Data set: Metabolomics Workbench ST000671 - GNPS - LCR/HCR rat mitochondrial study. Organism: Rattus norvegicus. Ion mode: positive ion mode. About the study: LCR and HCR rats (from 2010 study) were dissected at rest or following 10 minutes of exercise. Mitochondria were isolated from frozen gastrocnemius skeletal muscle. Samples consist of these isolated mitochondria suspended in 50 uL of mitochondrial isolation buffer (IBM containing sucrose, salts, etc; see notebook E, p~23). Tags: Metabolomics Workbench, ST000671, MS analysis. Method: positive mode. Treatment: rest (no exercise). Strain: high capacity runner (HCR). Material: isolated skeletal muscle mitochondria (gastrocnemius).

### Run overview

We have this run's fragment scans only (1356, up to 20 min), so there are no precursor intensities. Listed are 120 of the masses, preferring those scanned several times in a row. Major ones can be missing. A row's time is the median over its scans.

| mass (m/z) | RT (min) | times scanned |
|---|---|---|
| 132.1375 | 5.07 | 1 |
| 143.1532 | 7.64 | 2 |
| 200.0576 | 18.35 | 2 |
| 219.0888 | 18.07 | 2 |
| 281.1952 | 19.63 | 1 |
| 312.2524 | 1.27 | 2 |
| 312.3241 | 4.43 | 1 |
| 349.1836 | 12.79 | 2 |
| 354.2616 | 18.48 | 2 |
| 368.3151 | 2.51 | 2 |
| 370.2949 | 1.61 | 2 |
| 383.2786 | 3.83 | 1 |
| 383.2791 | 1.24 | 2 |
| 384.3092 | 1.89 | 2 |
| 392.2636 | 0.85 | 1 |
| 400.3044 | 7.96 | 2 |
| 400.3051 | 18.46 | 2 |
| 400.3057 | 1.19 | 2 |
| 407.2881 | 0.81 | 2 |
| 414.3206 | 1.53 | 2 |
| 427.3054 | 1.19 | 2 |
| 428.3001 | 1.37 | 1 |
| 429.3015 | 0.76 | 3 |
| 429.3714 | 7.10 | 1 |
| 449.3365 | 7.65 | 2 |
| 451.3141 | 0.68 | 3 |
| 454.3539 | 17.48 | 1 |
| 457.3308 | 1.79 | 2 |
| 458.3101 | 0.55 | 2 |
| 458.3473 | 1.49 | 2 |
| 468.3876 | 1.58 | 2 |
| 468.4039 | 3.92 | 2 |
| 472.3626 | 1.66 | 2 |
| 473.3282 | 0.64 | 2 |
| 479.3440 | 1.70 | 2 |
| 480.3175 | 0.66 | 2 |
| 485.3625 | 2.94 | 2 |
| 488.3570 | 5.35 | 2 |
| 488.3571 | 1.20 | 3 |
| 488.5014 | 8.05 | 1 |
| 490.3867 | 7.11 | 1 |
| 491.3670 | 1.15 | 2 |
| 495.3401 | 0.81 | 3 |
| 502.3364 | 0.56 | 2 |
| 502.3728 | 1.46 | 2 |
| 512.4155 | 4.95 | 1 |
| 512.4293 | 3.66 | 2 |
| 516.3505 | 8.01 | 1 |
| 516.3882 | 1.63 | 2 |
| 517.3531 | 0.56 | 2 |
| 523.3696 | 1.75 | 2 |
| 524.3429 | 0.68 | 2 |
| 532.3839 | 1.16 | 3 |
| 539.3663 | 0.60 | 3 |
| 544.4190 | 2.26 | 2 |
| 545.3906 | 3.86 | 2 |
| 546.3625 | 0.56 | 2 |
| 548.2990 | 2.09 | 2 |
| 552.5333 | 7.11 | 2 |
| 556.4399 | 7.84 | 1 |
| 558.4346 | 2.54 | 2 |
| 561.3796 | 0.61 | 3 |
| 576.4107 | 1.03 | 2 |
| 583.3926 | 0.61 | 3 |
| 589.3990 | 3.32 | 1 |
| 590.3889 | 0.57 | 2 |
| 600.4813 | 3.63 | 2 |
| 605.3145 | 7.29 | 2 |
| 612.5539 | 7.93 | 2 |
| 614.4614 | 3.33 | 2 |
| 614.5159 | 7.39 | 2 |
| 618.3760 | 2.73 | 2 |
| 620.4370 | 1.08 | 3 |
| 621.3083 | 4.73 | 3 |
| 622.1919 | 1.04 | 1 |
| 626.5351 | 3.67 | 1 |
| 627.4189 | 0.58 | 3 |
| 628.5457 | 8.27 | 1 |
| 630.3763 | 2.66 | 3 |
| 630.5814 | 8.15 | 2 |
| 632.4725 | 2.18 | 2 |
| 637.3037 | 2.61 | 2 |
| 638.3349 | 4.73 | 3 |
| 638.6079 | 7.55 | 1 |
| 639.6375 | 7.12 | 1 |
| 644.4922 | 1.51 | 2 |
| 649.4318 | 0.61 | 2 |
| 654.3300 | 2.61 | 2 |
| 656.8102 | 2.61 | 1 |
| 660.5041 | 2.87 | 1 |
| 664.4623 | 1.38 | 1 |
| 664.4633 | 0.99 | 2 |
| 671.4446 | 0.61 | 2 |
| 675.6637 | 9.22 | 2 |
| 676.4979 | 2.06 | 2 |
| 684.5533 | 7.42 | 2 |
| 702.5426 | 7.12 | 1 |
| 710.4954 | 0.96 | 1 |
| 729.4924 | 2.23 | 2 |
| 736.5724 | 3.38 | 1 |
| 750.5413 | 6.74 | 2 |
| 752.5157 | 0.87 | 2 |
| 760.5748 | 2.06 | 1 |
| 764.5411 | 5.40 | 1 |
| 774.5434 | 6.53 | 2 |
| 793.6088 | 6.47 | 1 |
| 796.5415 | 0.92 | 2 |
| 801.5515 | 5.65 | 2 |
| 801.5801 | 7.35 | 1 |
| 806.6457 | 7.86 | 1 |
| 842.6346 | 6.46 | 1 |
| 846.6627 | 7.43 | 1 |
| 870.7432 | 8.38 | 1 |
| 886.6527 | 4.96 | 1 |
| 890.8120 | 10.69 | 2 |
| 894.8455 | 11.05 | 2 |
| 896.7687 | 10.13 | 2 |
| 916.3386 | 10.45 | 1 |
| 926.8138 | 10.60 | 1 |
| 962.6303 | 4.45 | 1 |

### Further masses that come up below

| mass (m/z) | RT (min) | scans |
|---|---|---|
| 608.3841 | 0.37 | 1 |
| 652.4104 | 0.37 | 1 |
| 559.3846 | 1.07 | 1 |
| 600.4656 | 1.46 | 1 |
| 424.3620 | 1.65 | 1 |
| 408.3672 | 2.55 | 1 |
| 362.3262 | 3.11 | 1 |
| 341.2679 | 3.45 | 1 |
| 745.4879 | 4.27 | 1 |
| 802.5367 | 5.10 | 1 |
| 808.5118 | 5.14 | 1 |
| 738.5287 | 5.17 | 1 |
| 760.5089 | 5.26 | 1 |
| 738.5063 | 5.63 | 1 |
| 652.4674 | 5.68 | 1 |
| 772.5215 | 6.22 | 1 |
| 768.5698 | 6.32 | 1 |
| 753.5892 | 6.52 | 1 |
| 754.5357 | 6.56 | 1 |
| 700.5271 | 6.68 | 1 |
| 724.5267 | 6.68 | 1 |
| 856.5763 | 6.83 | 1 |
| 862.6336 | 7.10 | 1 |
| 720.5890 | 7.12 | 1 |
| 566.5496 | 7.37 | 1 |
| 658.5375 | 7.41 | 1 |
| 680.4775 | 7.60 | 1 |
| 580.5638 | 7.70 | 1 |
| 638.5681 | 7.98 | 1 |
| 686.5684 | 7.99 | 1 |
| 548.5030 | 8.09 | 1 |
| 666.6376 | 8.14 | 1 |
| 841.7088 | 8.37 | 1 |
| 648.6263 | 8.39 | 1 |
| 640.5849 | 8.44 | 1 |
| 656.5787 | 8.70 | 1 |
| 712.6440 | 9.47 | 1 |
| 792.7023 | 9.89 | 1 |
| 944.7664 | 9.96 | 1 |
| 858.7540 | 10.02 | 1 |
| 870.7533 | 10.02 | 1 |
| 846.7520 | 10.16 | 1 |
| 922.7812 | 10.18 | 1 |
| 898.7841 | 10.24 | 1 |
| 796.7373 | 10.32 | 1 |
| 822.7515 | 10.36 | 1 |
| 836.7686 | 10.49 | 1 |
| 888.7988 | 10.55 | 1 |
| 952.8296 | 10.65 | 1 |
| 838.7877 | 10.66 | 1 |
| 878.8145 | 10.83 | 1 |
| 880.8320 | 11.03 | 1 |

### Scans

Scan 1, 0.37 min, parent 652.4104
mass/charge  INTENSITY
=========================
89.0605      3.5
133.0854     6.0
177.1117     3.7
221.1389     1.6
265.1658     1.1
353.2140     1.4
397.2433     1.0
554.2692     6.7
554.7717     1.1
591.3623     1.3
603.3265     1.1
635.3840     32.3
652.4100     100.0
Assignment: [M+NH4]+ of C28H58O15; best candidate, uncertain: HO-PEG14-OH, OCCOCCOCCOCCOCCOCCOCCOCCOCCOCCOCCOCCOCCOCCO.
Assigned peaks: 89.0605 C4H9O2+; 133.0854 C6H13O3+; 177.1117 C8H17O4+; 221.1389 C10H21O5+; 635.3840 C28H59O15+ (loss of NH3); 652.4100 C28H62NO15+ precursor
Possible structures for C28H58O15 [M+NH4]+ (probability): HO-PEG14-OH, OCCOCCOCCOCCOCCOCCOCCOCCOCCOCCOCCOCCOCCOCCO (0.62); other (0.38)

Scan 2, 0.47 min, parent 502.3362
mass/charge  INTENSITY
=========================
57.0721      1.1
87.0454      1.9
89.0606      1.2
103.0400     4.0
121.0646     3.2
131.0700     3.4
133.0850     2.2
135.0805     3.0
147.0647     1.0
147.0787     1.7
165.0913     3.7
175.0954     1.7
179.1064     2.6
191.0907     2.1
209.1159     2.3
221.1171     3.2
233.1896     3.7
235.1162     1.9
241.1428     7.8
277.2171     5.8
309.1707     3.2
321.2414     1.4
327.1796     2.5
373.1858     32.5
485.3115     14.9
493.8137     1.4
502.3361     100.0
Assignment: [M+NH4]+ of C26H44O8; best candidate, uncertain: CC(C)(C)CC(C)(C)c1ccc(OCCOCCOCCOCCOCCOCC(=O)O)cc1.
Assigned peaks: 121.0646 C8H9O+; 131.0700 C6H11O3+; 133.0850 C6H13O3+; 135.0805 C9H11O+; 165.0913 C10H13O2+; 175.0954 C8H15O4+; 179.1064 C11H15O2+; 191.0907 C8H15O5+; 209.1159 C12H17O3+; 221.1171 C13H17O3+; 233.1896 C16H25O+; 235.1162 C10H19O6+; 241.1428 C13H21O4+; 277.2171 C18H29O2+; 321.2414 C20H33O3+ (loss of C6H15NO5); 327.1796 C17H27O6+ (loss of C9H21NO2); 373.1858 C18H29O8+ (loss of C8H19N); 485.3115 C26H45O8+ (loss of NH3); 502.3361 C26H48NO8+ precursor
Possible structures for C26H44O8 [M+NH4]+ (probability): CC(C)(C)CC(C)(C)c1ccc(OCCOCCOCCOCCOCCOCC(=O)O)cc1 (0.56); CCCCCCCCc1ccc(OCCOCCOCCOCCOCCOCC(=O)O)cc1 (0.09); CCCCCC(C)(C)c1ccc(OCCOCCOCCOCCOCCOCC(=O)O)cc1 (0.08); other (0.27)

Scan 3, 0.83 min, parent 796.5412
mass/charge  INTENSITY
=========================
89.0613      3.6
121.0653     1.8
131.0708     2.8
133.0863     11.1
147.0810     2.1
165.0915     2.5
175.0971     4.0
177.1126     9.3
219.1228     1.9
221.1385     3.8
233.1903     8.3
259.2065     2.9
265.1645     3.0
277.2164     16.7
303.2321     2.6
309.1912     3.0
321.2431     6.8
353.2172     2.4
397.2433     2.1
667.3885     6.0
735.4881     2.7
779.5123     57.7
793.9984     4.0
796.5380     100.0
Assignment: [M+NH4]+ of C40H74O14; best candidate, uncertain: Triton X-100.13, CC(C)(C)CC(C)(C)c1ccc(OCCOCCOCCOCCOCCOCCOCCOCCOCCOCCOCCOCCOCCO)cc1.
Assigned peaks: 131.0708 C6H11O3+; 133.0863 C6H13O3+; 165.0915 C10H13O2+; 177.1126 C8H17O4+; 221.1385 C10H21O5+; 233.1903 C16H25O+; 259.2065 C18H27O+; 265.1645 C12H25O6+; 277.2164 C18H29O2+; 303.2321 C20H31O2+; 309.1912 C14H29O7+; 321.2431 C20H33O3+; 353.2172 C16H33O8+; 667.3885 C32H59O14+ (loss of C8H19N); 735.4881 C38H71O13+ (loss of C2H7NO); 779.5123 C40H75O14+ (loss of NH3); 796.5380 C40H78NO14+ precursor
Possible structures for C40H74O14 [M+NH4]+ (probability): Triton X-100.13, CC(C)(C)CC(C)(C)c1ccc(OCCOCCOCCOCCOCCOCCOCCOCCOCCOCCOCCOCCOCCO)cc1 (0.66); other (0.34)

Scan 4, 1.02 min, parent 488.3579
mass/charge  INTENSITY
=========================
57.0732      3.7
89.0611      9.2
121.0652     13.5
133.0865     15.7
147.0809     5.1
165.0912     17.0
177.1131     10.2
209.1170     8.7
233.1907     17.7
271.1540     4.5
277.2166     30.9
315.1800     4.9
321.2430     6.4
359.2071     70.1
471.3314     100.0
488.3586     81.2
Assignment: Tentatively CC(C)(C)CC(C)(C)c1ccc(OCCOCCOCCOCCOCCOCCO)cc1 or a related isomer (C26H46O7, [M+NH4]+). Class: Benzene and substituted derivatives.
Assigned peaks: 121.0652 C8H9O+; 147.0809 C10H11O+; 165.0912 C10H13O2+; 209.1170 C12H17O3+; 233.1907 C16H25O+; 271.1540 C14H23O5+; 315.1800 C16H27O6+ (loss of C10H23NO); 359.2071 C18H31O7+ (loss of C8H19N); 471.3314 C26H47O7+ (loss of NH3); 488.3586 C26H50NO7+ precursor
Possible structures for C26H46O7 [M+NH4]+ (probability): CC(C)(C)CC(C)(C)c1ccc(OCCOCCOCCOCCOCCOCCO)cc1 (0.46); other (0.54)

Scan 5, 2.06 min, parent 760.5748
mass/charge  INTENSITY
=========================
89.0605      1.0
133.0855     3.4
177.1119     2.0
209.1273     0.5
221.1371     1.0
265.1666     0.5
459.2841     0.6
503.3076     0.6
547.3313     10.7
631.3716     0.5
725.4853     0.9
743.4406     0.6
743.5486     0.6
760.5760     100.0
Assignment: Tentatively CCCCCCCCCCCCCCOCCOCCOCCOCCOCCOCCOCCOCCOCCOCCOCCOCCO or a related isomer (C38H78O13, [M+NH4]+).
Assigned peaks: 133.0855 C6H13O3+; 177.1119 C8H17O4+; 221.1371 C10H21O5+; 503.3076 C22H47O12+; 547.3313 C24H51O13+; 743.5486 C38H79O13+ (loss of NH3); 760.5760 C38H82NO13+ precursor

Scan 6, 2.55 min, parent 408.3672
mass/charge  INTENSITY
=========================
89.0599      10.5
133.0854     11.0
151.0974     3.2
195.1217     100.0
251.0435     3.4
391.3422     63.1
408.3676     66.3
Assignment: Tentatively 2-[2-[2-(2-tetradecoxyethoxy)ethoxy]ethoxy]ethanol, CCCCCCCCCCCCCCOCCOCCOCCOCCO or a related isomer (C22H46O5, [M+NH4]+).
Assigned peaks: 195.1217 C8H19O5+; 391.3422 C22H47O5+ (loss of NH3); 408.3676 C22H50NO5+ precursor

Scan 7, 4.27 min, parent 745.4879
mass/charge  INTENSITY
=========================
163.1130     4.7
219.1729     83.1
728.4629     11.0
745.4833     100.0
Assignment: [M+NH4]+ of C44H61N3O6; best candidate, uncertain: CC(C)(C)c1cc(Cn2c(=O)n(Cc3cc(C(C)(C)C)c(O)c(C(C)(C)C)c3)c(=O)n(Cc3cc(C(C)(C)C)c(O)c(C(C)(C)C)c3)c2=O)ccc1O.
Assigned peaks: 219.1729 C15H23O+; 728.4629 C44H62N3O6+ (loss of NH3); 745.4833 C44H65N4O6+ precursor
Possible structures for C44H61N3O6 [M+NH4]+ (probability): CC(C)(C)c1cc(Cn2c(=O)n(Cc3cc(C(C)(C)C)c(O)c(C(C)(C)C)c3)c(=O)n(Cc3cc(C(C)(C)C)c(O)c(C(C)(C)C)c3)c2=O)ccc1O (0.67); other (0.33)

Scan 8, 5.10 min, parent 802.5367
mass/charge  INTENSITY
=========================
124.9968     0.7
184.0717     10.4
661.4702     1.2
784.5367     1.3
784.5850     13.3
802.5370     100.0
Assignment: Fragments are those of a phosphatidylcholine. Mass fits PC 38:8, C46H76NO8P, as [M+H]+. Only the total of carbons and double bonds is known.
Assigned peaks: 661.4702 C43H66O3P+; 802.5370 C46H77NO8P+ precursor

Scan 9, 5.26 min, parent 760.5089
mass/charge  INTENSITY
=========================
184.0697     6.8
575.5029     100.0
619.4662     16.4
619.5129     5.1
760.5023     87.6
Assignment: Level 3: PS 34:2 | C40H74NO10P | [M+H]+.
Assigned peaks: 575.5029 C37H67O4+ (loss of C3H8NO6P); 619.4662 C34H68O7P+ (loss of C6H7NO3); 760.5023 C40H75NO10P+ precursor

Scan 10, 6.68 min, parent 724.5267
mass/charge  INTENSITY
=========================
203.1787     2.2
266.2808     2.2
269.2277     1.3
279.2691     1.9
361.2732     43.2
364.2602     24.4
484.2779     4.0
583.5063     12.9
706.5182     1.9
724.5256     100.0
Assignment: Tentatively the lipid PE O-36:5 (C41H74NO7P, [M+H]+).
Assigned peaks: 203.1787 C15H23+; 279.2691 C19H35O+; 361.2732 C23H37O3+; 364.2602 C18H39NO4P+; 583.5063 C39H67O3+ (loss of C2H8NO4P); 706.5182 C41H73NO6P+ (loss of H2O); 724.5256 C41H75NO7P+ precursor

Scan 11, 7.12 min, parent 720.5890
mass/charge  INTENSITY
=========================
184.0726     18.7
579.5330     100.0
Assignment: Probably PC O-32:0, C40H82NO7P, as [M+H]+.
Assigned peaks: 184.0726 C5H15NO4P+; 579.5330 C37H71O4+

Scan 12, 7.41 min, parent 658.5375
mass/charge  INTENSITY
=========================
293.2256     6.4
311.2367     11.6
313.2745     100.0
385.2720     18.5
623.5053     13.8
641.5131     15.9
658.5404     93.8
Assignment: The fragments point to diacylglycerol: DG 16:0_22:6, C41H68O5, [M+NH4]+.
Assigned peaks: 293.2256 C22H29+; 311.2367 C22H31O+; 313.2745 C19H37O3+; 385.2720 C25H37O3+; 623.5053 C41H67O4+ (loss of H2O + NH3); 641.5131 C41H69O5+ (loss of NH3); 658.5404 C41H72NO5+ precursor

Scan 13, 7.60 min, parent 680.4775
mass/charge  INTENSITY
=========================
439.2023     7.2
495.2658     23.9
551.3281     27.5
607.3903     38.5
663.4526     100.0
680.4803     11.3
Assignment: [M+NH4]+ of C42H63O4P, probably Tris(2,4-di-tert-butylphenyl)phosphate, CC(C)(C)c1ccc(OP(=O)(Oc2ccc(C(C)(C)C)cc2C(C)(C)C)Oc2ccc(C(C)(C)C)cc2C(C)(C)C)c(C(C)(C)C)c1.
Assigned peaks: 439.2023 C26H32O4P+; 495.2658 C30H40O4P+ (loss of C12H27N); 551.3281 C34H48O4P+ (loss of C8H19N); 607.3903 C38H56O4P+ (loss of C4H11N); 663.4526 C42H64O4P+ (loss of NH3); 680.4803 C42H67NO4P+ precursor
Possible structures for C42H63O4P [M+NH4]+ (probability): Tris(2,4-di-tert-butylphenyl)phosphate, CC(C)(C)c1ccc(OP(=O)(Oc2ccc(C(C)(C)C)cc2C(C)(C)C)Oc2ccc(C(C)(C)C)cc2C(C)(C)C)c(C(C)(C)C)c1 (0.73); tris(3,5-ditert-butylphenyl) phosphate, CC(C)(C)c1cc(OP(=O)(Oc2cc(C(C)(C)C)cc(C(C)(C)C)c2)Oc2cc(C(C)(C)C)cc(C(C)(C)C)c2)cc(C(C)(C)C)c1 (0.04); other (0.23)

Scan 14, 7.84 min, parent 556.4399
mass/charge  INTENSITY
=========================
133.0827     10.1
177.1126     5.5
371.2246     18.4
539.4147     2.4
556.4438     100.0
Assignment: Tentatively Octaethylene glycol monododecyl ether, CCCCCCCCCCCCOCCOCCOCCOCCOCCOCCOCCOCCO or a related isomer (C28H58O9, [M+NH4]+). Class: Organooxygen compounds.
Assigned peaks: 177.1126 C8H17O4+; 371.2246 C16H35O9+ (loss of C12H27N); 539.4147 C28H59O9+ (loss of NH3); 556.4438 C28H62NO9+ precursor
Possible structures for C28H58O9 [M+NH4]+ (probability): Octaethylene glycol monododecyl ether, CCCCCCCCCCCCOCCOCCOCCOCCOCCOCCOCCOCCO (0.34); CCCCCCCCCCC(C)OCCOCCOCCOCCOCCOCCOCCOCCO (in silico) (0.04); other (0.62)

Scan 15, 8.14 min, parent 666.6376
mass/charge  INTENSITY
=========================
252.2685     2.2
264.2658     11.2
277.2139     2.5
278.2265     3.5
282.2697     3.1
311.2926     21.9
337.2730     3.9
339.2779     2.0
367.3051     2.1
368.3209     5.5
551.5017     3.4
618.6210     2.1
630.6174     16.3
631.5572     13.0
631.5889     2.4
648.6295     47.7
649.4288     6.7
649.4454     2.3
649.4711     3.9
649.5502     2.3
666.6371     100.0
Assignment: Tentatively the lipid Cer 42:1;O3 (C42H83NO4, [M+H]+). A better scan would help confirm this.
Assigned peaks: 252.2685 C17H34N+; 311.2926 C20H39O2+; 337.2730 C21H37O3+; 551.5017 C35H67O4+ (loss of C7H17N); 630.6174 C42H80NO2+ (loss of 2 H2O); 648.6295 C42H82NO3+ (loss of H2O); 666.6371 C42H84NO4+ precursor

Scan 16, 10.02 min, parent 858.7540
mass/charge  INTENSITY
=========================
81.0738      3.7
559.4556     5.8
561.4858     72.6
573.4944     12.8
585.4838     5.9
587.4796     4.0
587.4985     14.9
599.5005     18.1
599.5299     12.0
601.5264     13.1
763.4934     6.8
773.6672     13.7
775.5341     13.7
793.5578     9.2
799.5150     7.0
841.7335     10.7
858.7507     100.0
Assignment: [M+NH4]+ of TG 51:4, C54H96O6 (rule-based lipid annotation).
Assigned peaks: 561.4858 C36H65O4+; 585.4838 C38H65O4+; 599.5005 C39H67O4+; 858.7507 C54H100NO6+ precursor

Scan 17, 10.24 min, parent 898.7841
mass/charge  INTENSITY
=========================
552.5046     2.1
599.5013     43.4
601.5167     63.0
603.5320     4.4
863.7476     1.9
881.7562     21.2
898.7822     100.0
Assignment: Lipid: TG 54:5 (C57H100O6, [M+NH4]+). Sum composition; the individual chains are not resolved.
Assigned peaks: 599.5013 C39H67O4+; 601.5167 C39H69O4+; 603.5320 C39H71O4+; 881.7562 C57H101O6+ (loss of NH3); 898.7822 C57H104NO6+ precursor

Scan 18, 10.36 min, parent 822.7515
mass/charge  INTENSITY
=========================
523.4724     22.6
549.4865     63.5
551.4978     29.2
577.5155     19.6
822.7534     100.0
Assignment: Level 3: TG 48:1 | C51H96O6 | [M+NH4]+. Only the total of carbons and double bonds is known.
Assigned peaks: 523.4724 C33H63O4+; 549.4865 C35H65O4+; 577.5155 C37H69O4+; 822.7534 C51H100NO6+ precursor

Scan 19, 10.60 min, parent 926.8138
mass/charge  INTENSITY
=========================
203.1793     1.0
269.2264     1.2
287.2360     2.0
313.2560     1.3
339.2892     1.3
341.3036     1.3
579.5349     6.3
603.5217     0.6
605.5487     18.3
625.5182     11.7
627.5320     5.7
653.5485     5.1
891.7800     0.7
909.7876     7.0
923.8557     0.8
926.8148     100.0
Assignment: triacylglycerol; TG 56:5; C59H104O6; [M+NH4]+. Only the total of carbons and double bonds is known.
Assigned peaks: 203.1793 C15H23+; 269.2264 C20H29+; 287.2360 C20H31O+; 339.2892 C21H39O3+; 341.3036 C21H41O3+; 579.5349 C37H71O4+; 605.5487 C39H73O4+; 625.5182 C41H69O4+; 627.5320 C41H71O4+; 653.5485 C43H73O4+; 891.7800 C59H103O5+ (loss of H2O + NH3); 909.7876 C59H105O6+ (loss of NH3); 926.8148 C59H108NO6+ precursor

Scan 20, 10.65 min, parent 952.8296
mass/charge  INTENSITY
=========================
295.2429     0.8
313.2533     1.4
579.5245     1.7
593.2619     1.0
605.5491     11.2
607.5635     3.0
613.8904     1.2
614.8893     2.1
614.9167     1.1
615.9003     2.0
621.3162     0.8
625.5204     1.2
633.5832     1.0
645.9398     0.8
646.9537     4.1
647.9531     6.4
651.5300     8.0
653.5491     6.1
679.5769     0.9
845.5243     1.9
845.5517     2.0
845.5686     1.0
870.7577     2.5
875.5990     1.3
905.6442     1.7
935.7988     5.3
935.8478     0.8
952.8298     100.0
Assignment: [M+NH4]+ of TG 58:6, C61H106O6 (rule-based lipid annotation).
Assigned peaks: 295.2429 C22H31+; 313.2533 C22H33O+; 605.5491 C39H73O4+; 607.5635 C39H75O4+; 625.5204 C41H69O4+; 651.5300 C43H71O4+; 653.5491 C43H73O4+; 935.7988 C61H107O6+ (loss of NH3); 952.8298 C61H110NO6+ precursor

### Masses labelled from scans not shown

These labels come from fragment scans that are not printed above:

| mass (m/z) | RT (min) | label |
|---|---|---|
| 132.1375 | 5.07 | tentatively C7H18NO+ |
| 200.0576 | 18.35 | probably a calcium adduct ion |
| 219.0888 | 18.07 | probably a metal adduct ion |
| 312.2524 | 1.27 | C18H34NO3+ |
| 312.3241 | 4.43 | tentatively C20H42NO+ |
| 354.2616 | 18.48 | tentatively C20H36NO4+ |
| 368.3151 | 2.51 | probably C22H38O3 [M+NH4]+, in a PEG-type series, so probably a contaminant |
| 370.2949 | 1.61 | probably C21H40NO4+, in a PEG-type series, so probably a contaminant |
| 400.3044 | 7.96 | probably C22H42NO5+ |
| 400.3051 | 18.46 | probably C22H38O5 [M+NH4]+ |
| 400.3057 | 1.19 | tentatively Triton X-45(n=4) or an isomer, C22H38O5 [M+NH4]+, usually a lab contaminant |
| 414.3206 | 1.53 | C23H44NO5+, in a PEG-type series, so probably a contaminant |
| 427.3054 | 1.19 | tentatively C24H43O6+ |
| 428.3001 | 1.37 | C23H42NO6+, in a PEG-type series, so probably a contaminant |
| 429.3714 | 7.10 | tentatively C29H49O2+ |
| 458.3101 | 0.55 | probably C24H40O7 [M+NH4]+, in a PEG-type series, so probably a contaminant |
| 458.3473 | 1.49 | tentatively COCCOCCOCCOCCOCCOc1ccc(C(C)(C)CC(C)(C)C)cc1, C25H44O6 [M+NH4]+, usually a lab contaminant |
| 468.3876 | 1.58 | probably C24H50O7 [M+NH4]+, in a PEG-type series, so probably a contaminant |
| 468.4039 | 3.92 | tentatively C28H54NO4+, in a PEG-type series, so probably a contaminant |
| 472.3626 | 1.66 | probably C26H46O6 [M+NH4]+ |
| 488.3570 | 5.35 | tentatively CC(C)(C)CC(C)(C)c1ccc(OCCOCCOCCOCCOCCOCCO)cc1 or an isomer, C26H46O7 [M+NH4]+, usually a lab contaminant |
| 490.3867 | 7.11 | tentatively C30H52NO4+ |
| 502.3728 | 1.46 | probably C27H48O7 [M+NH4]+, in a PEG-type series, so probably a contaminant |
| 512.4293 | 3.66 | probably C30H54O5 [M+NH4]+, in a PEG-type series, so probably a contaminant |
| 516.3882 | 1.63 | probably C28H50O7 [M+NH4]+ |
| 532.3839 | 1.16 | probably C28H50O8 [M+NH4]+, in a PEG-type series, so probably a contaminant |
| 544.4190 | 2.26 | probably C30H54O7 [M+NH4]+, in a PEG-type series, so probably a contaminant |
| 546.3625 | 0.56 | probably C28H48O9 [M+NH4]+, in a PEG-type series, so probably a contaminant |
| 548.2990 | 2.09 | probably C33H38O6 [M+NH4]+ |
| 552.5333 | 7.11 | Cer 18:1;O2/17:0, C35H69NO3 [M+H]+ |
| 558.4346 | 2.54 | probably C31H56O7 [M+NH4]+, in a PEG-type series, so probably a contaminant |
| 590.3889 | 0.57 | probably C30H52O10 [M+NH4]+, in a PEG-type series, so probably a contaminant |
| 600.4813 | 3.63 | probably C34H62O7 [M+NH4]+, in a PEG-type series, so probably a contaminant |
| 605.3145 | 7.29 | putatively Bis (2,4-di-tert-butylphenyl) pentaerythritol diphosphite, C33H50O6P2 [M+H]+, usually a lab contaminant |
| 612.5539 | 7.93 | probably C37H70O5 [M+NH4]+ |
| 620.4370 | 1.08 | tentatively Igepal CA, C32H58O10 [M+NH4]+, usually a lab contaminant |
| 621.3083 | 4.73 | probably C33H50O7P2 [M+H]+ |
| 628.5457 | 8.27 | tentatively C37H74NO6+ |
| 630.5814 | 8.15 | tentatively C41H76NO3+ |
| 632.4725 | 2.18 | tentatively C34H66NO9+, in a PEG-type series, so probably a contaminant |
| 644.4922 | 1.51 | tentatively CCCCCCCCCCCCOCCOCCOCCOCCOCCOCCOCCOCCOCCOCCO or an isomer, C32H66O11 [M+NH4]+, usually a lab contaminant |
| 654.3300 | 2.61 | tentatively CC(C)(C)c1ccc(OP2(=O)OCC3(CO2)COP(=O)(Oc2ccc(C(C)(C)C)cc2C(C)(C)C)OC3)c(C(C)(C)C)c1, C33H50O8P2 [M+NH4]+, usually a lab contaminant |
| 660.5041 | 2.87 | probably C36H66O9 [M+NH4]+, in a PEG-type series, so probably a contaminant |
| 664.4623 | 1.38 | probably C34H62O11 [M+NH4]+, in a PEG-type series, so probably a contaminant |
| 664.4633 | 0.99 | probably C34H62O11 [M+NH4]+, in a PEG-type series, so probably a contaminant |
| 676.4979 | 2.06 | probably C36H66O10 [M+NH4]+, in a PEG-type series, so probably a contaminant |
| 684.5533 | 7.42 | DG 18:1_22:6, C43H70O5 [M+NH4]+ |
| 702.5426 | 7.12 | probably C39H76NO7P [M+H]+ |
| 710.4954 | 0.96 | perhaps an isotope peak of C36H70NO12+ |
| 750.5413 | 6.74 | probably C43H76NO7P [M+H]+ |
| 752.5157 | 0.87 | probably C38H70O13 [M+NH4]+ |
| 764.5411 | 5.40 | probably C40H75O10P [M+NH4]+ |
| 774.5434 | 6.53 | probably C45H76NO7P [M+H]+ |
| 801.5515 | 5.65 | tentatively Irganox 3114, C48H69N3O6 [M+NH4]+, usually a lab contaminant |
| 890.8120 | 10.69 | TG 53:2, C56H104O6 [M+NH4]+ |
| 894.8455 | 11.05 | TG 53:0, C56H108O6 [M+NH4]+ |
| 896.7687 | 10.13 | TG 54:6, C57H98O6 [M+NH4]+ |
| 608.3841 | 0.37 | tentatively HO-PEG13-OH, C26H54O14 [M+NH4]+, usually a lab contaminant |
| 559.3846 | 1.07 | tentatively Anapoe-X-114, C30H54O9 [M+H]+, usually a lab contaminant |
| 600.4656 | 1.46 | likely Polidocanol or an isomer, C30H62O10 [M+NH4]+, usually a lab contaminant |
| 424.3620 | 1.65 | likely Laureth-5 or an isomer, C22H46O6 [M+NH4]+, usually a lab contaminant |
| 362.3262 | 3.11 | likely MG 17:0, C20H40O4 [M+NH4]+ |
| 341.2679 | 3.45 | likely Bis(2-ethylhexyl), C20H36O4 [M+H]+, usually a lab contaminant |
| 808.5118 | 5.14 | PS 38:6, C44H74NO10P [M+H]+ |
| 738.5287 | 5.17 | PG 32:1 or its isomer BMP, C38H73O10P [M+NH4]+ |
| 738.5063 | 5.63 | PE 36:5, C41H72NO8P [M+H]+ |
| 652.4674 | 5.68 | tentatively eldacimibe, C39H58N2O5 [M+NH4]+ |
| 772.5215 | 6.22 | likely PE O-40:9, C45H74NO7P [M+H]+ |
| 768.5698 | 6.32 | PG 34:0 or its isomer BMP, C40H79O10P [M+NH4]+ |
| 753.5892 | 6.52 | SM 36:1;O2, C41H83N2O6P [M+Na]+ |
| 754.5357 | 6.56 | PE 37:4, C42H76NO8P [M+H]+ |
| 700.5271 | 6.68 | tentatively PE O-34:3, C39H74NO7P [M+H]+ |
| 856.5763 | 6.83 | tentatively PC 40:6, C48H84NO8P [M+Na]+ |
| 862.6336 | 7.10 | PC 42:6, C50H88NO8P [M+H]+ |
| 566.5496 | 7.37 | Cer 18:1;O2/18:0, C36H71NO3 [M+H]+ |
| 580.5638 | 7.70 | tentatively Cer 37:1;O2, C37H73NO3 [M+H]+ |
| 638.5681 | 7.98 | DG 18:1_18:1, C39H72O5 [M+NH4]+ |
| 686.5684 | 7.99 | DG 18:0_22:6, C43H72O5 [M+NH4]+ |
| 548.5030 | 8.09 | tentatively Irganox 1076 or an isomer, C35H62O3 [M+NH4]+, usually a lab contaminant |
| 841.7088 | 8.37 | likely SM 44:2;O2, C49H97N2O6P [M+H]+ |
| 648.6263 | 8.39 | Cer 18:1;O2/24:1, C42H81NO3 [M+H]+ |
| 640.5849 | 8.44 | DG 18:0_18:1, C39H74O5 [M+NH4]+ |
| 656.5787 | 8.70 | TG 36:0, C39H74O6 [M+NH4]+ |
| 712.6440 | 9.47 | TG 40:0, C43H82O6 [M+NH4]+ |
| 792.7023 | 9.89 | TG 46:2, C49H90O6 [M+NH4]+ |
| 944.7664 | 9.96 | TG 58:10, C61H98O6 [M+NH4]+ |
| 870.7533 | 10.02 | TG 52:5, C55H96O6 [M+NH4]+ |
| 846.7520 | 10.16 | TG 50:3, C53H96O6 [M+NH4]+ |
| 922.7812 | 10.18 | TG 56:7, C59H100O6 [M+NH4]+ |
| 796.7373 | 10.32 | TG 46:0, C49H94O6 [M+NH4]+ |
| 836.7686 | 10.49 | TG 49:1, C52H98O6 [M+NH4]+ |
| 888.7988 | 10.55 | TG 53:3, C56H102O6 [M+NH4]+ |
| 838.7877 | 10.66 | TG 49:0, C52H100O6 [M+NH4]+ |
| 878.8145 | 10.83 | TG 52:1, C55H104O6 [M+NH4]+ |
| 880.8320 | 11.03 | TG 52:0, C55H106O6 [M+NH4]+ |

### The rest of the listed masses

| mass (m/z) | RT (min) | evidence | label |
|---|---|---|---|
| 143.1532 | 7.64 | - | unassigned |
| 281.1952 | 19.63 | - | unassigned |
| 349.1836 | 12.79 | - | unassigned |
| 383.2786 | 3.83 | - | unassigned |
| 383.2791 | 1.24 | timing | probably [M+H]+ of the molecule that gives 400.3057 (tentatively Triton X-45(n=4) or an isomer), usually a lab contaminant |
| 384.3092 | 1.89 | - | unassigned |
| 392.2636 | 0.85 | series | likely a PEG-type polymer or detergent, one of a series 44.026 Da apart in neutral mass |
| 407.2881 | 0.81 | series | likely a PEG-type polymer or detergent, one of a series 44.026 Da apart in neutral mass |
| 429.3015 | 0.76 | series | likely a PEG-type polymer or detergent, one of a series 44.026 Da apart in neutral mass |
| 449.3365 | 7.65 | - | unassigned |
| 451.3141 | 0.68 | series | likely a PEG-type polymer or detergent, one of a series 44.026 Da apart in neutral mass |
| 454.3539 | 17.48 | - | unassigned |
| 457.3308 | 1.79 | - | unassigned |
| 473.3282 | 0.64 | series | likely a PEG-type polymer or detergent, one of a series 44.026 Da apart in neutral mass |
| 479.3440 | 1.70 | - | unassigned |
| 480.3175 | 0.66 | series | likely a PEG-type polymer or detergent, one of a series 44.026 Da apart in neutral mass |
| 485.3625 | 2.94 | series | likely a PEG-type polymer or detergent, one of a series 44.026 Da apart in neutral mass |
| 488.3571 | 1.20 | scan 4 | tentatively CC(C)(C)CC(C)(C)c1ccc(OCCOCCOCCOCCOCCOCCO)cc1 or an isomer, C26H46O7 [M+NH4]+, usually a lab contaminant |
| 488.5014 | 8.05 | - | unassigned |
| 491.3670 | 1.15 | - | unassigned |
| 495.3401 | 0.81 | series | likely a PEG-type polymer or detergent, one of a series 44.026 Da apart in neutral mass |
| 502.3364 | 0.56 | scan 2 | tentatively CC(C)(C)CC(C)(C)c1ccc(OCCOCCOCCOCCOCCOCC(=O)O)cc1, C26H44O8 [M+NH4]+, usually a lab contaminant |
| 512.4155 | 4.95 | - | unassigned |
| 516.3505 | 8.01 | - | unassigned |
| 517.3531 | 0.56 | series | likely a PEG-type polymer or detergent, one of a series 44.026 Da apart in neutral mass |
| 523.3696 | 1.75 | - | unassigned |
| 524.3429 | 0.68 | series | likely a PEG-type polymer or detergent, one of a series 44.026 Da apart in neutral mass |
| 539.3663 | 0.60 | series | likely a PEG-type polymer or detergent, one of a series 44.026 Da apart in neutral mass |
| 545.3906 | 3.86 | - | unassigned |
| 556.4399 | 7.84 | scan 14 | tentatively Octaethylene glycol monododecyl ether or an isomer, C28H58O9 [M+NH4]+, usually a lab contaminant |
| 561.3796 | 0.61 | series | likely a PEG-type polymer or detergent, one of a series 44.026 Da apart in neutral mass |
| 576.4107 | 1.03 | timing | probably [M+NH4]+ of the molecule that gives 559.3846 (tentatively Anapoe-X-114), usually a lab contaminant |
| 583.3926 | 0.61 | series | likely a PEG-type polymer or detergent, one of a series 44.026 Da apart in neutral mass |
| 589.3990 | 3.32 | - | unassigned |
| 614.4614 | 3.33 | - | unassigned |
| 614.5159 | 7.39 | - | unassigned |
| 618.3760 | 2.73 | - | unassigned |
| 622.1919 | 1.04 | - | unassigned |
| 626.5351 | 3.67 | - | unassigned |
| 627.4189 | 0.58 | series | likely a PEG-type polymer or detergent, one of a series 44.026 Da apart in neutral mass |
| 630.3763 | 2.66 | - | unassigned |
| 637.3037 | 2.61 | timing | probably [M+H]+ of the molecule that gives 654.3300 (C33H50O8P2), usually a lab contaminant |
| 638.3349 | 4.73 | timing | probably [M+NH4]+ of the molecule that gives 621.3083 (C33H50O7P2) |
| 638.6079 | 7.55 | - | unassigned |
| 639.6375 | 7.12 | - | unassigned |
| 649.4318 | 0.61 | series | likely a PEG-type polymer or detergent, one of a series 44.026 Da apart in neutral mass |
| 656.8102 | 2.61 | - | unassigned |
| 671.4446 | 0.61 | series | likely a PEG-type polymer or detergent, one of a series 44.026 Da apart in neutral mass |
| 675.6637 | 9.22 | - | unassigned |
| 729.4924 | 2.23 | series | likely a PEG-type polymer or detergent, one of a series 44.026 Da apart in neutral mass |
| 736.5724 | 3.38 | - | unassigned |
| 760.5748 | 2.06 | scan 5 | tentatively CCCCCCCCCCCCCCOCCOCCOCCOCCOCCOCCOCCOCCOCCOCCOCCOCCO or an isomer, C38H78O13 [M+NH4]+, usually a lab contaminant |
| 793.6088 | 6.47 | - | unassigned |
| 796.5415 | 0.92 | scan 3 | tentatively Triton X-100.13, C40H74O14 [M+NH4]+, usually a lab contaminant |
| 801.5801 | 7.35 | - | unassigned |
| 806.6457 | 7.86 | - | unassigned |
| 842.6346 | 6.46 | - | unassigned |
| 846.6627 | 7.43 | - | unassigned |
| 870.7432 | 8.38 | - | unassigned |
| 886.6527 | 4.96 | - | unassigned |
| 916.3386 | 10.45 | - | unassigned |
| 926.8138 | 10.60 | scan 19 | TG 56:5, C59H104O6 [M+NH4]+ |
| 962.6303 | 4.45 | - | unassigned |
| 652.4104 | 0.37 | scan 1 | tentatively HO-PEG14-OH, C28H58O15 [M+NH4]+, usually a lab contaminant |
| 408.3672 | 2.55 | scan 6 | tentatively 2-[2-[2-(2-tetradecoxyethoxy)ethoxy]ethoxy]ethanol or an isomer, C22H46O5 [M+NH4]+, usually a lab contaminant |
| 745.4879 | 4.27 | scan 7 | tentatively CC(C)(C)c1cc(Cn2c(=O)n(Cc3cc(C(C)(C)C)c(O)c(C(C)(C)C)c3)c(=O)n(Cc3cc(C(C)(C)C)c(O)c(C(C)(C)C)c3)c2=O)ccc1O, C44H61N3O6 [M+NH4]+, usually a lab contaminant |
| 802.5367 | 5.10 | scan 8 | PC 38:8, C46H76NO8P [M+H]+ |
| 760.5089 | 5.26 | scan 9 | PS 34:2, C40H74NO10P [M+H]+ |
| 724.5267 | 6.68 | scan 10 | tentatively PE O-36:5, C41H74NO7P [M+H]+ |
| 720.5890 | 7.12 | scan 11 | likely PC O-32:0, C40H82NO7P [M+H]+ |
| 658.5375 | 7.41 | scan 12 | DG 16:0_22:6, C41H68O5 [M+NH4]+ |
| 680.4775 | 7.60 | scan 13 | likely Tris(2,4-di-tert-butylphenyl)phosphate, C42H63O4P [M+NH4]+, usually a lab contaminant |
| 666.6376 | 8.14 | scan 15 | tentatively Cer 42:1;O3, C42H83NO4 [M+H]+ |
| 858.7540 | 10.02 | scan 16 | TG 51:4, C54H96O6 [M+NH4]+ |
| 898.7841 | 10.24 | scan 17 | TG 54:5, C57H100O6 [M+NH4]+ |
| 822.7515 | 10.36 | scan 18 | TG 48:1, C51H96O6 [M+NH4]+ |
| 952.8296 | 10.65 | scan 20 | TG 58:6, C61H106O6 [M+NH4]+ |

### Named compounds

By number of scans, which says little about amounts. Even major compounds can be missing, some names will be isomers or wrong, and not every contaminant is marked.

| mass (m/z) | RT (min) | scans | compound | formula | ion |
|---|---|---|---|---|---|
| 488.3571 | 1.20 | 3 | tentatively CC(C)(C)CC(C)(C)c1ccc(OCCOCCOCCOCCOCCOCCO)cc1 or an isomer, usually a lab contaminant | C26H46O7 | [M+NH4]+ |
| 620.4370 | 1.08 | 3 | tentatively Igepal CA, usually a lab contaminant | C32H58O10 | [M+NH4]+ |
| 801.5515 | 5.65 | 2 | tentatively Irganox 3114, usually a lab contaminant | C48H69N3O6 | [M+NH4]+ |
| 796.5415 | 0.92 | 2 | tentatively Triton X-100.13, usually a lab contaminant | C40H74O14 | [M+NH4]+ |
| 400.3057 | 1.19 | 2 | tentatively Triton X-45(n=4) or an isomer, usually a lab contaminant | C22H38O5 | [M+NH4]+ |
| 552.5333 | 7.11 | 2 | Cer 18:1;O2/17:0 | C35H69NO3 | [M+H]+ |
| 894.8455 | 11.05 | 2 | TG 53:0 | C56H108O6 | [M+NH4]+ |
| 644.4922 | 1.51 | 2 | tentatively CCCCCCCCCCCCOCCOCCOCCOCCOCCOCCOCCOCCOCCOCCO or an isomer, usually a lab contaminant | C32H66O11 | [M+NH4]+ |
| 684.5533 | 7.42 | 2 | DG 18:1_22:6 | C43H70O5 | [M+NH4]+ |
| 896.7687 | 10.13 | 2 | TG 54:6 | C57H98O6 | [M+NH4]+ |
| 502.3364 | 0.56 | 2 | tentatively CC(C)(C)CC(C)(C)c1ccc(OCCOCCOCCOCCOCCOCC(=O)O)cc1, usually a lab contaminant | C26H44O8 | [M+NH4]+ |
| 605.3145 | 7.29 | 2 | putatively Bis (2,4-di-tert-butylphenyl) pentaerythritol diphosphite, usually a lab contaminant | C33H50O6P2 | [M+H]+ |
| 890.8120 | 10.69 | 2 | TG 53:2 | C56H104O6 | [M+NH4]+ |
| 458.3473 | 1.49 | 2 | tentatively COCCOCCOCCOCCOCCOc1ccc(C(C)(C)CC(C)(C)C)cc1, usually a lab contaminant | C25H44O6 | [M+NH4]+ |
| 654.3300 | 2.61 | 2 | tentatively CC(C)(C)c1ccc(OP2(=O)OCC3(CO2)COP(=O)(Oc2ccc(C(C)(C)C)cc2C(C)(C)C)OC3)c(C(C)(C)C)c1, usually a lab contaminant | C33H50O8P2 | [M+NH4]+ |
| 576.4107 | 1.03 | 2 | tentatively Anapoe-X-114, usually a lab contaminant | C30H54O9 | probably [M+NH4]+ |
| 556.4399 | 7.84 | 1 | tentatively Octaethylene glycol monododecyl ether or an isomer, usually a lab contaminant | C28H58O9 | [M+NH4]+ |
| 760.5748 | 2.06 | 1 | tentatively CCCCCCCCCCCCCCOCCOCCOCCOCCOCCOCCOCCOCCOCCOCCOCCOCCO or an isomer, usually a lab contaminant | C38H78O13 | [M+NH4]+ |
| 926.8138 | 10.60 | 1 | TG 56:5 | C59H104O6 | [M+NH4]+ |
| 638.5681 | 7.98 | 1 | DG 18:1_18:1 | C39H72O5 | [M+NH4]+ |
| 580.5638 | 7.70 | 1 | tentatively Cer 37:1;O2 | C37H73NO3 | [M+H]+ |
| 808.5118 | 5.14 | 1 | PS 38:6 | C44H74NO10P | [M+H]+ |
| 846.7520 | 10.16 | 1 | TG 50:3 | C53H96O6 | [M+NH4]+ |
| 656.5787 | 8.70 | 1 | TG 36:0 | C39H74O6 | [M+NH4]+ |
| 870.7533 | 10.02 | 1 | TG 52:5 | C55H96O6 | [M+NH4]+ |
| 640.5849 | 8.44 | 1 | DG 18:0_18:1 | C39H74O5 | [M+NH4]+ |
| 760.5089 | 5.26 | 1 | PS 34:2 | C40H74NO10P | [M+H]+ |
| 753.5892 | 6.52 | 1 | SM 36:1;O2 | C41H83N2O6P | [M+Na]+ |
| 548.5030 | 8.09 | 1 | tentatively Irganox 1076 or an isomer, usually a lab contaminant | C35H62O3 | [M+NH4]+ |
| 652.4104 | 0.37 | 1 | tentatively HO-PEG14-OH, usually a lab contaminant | C28H58O15 | [M+NH4]+ |
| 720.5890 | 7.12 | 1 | likely PC O-32:0 | C40H82NO7P | [M+H]+ |
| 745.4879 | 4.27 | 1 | tentatively CC(C)(C)c1cc(Cn2c(=O)n(Cc3cc(C(C)(C)C)c(O)c(C(C)(C)C)c3)c(=O)n(Cc3cc(C(C)(C)C)c(O)c(C(C)(C)C)c3)c2=O)ccc1O, usually a lab contaminant | C44H61N3O6 | [M+NH4]+ |
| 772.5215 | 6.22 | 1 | likely PE O-40:9 | C45H74NO7P | [M+H]+ |
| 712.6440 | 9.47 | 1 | TG 40:0 | C43H82O6 | [M+NH4]+ |
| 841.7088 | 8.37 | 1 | likely SM 44:2;O2 | C49H97N2O6P | [M+H]+ |
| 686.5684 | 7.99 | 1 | DG 18:0_22:6 | C43H72O5 | [M+NH4]+ |
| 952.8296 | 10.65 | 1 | TG 58:6 | C61H106O6 | [M+NH4]+ |
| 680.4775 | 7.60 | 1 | likely Tris(2,4-di-tert-butylphenyl)phosphate, usually a lab contaminant | C42H63O4P | [M+NH4]+ |
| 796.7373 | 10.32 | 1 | TG 46:0 | C49H94O6 | [M+NH4]+ |
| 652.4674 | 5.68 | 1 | tentatively eldacimibe | C39H58N2O5 | [M+NH4]+ |
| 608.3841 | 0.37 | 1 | tentatively HO-PEG13-OH, usually a lab contaminant | C26H54O14 | [M+NH4]+ |
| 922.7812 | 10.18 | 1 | TG 56:7 | C59H100O6 | [M+NH4]+ |
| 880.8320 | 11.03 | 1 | TG 52:0 | C55H106O6 | [M+NH4]+ |
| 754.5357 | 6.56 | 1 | PE 37:4 | C42H76NO8P | [M+H]+ |
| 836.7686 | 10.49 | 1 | TG 49:1 | C52H98O6 | [M+NH4]+ |
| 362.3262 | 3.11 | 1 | likely MG 17:0 | C20H40O4 | [M+NH4]+ |
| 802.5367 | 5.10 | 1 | PC 38:8 | C46H76NO8P | [M+H]+ |
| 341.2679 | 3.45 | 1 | likely Bis(2-ethylhexyl), usually a lab contaminant | C20H36O4 | [M+H]+ |
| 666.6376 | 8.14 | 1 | tentatively Cer 42:1;O3 | C42H83NO4 | [M+H]+ |
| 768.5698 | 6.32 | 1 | PG 34:0 or its isomer BMP | C40H79O10P | [M+NH4]+ |
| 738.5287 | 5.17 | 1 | PG 32:1 or its isomer BMP | C38H73O10P | [M+NH4]+ |
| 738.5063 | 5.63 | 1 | PE 36:5 | C41H72NO8P | [M+H]+ |
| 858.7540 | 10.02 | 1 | TG 51:4 | C54H96O6 | [M+NH4]+ |
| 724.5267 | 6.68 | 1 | tentatively PE O-36:5 | C41H74NO7P | [M+H]+ |
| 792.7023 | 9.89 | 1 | TG 46:2 | C49H90O6 | [M+NH4]+ |
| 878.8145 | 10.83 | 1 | TG 52:1 | C55H104O6 | [M+NH4]+ |
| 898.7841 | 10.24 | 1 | TG 54:5 | C57H100O6 | [M+NH4]+ |
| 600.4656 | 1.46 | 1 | likely Polidocanol or an isomer, usually a lab contaminant | C30H62O10 | [M+NH4]+ |
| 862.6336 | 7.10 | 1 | PC 42:6 | C50H88NO8P | [M+H]+ |
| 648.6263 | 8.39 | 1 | Cer 18:1;O2/24:1 | C42H81NO3 | [M+H]+ |
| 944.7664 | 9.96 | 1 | TG 58:10 | C61H98O6 | [M+NH4]+ |
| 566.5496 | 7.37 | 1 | Cer 18:1;O2/18:0 | C36H71NO3 | [M+H]+ |
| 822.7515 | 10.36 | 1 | TG 48:1 | C51H96O6 | [M+NH4]+ |
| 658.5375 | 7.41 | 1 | DG 16:0_22:6 | C41H68O5 | [M+NH4]+ |
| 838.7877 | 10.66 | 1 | TG 49:0 | C52H100O6 | [M+NH4]+ |
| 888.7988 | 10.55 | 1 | TG 53:3 | C56H102O6 | [M+NH4]+ |
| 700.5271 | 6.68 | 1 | tentatively PE O-34:3 | C39H74NO7P | [M+H]+ |
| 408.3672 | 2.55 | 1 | tentatively 2-[2-[2-(2-tetradecoxyethoxy)ethoxy]ethoxy]ethanol or an isomer, usually a lab contaminant | C22H46O5 | [M+NH4]+ |
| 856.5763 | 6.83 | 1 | tentatively PC 40:6 | C48H84NO8P | [M+Na]+ |
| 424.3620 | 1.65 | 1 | likely Laureth-5 or an isomer, usually a lab contaminant | C22H46O6 | [M+NH4]+ |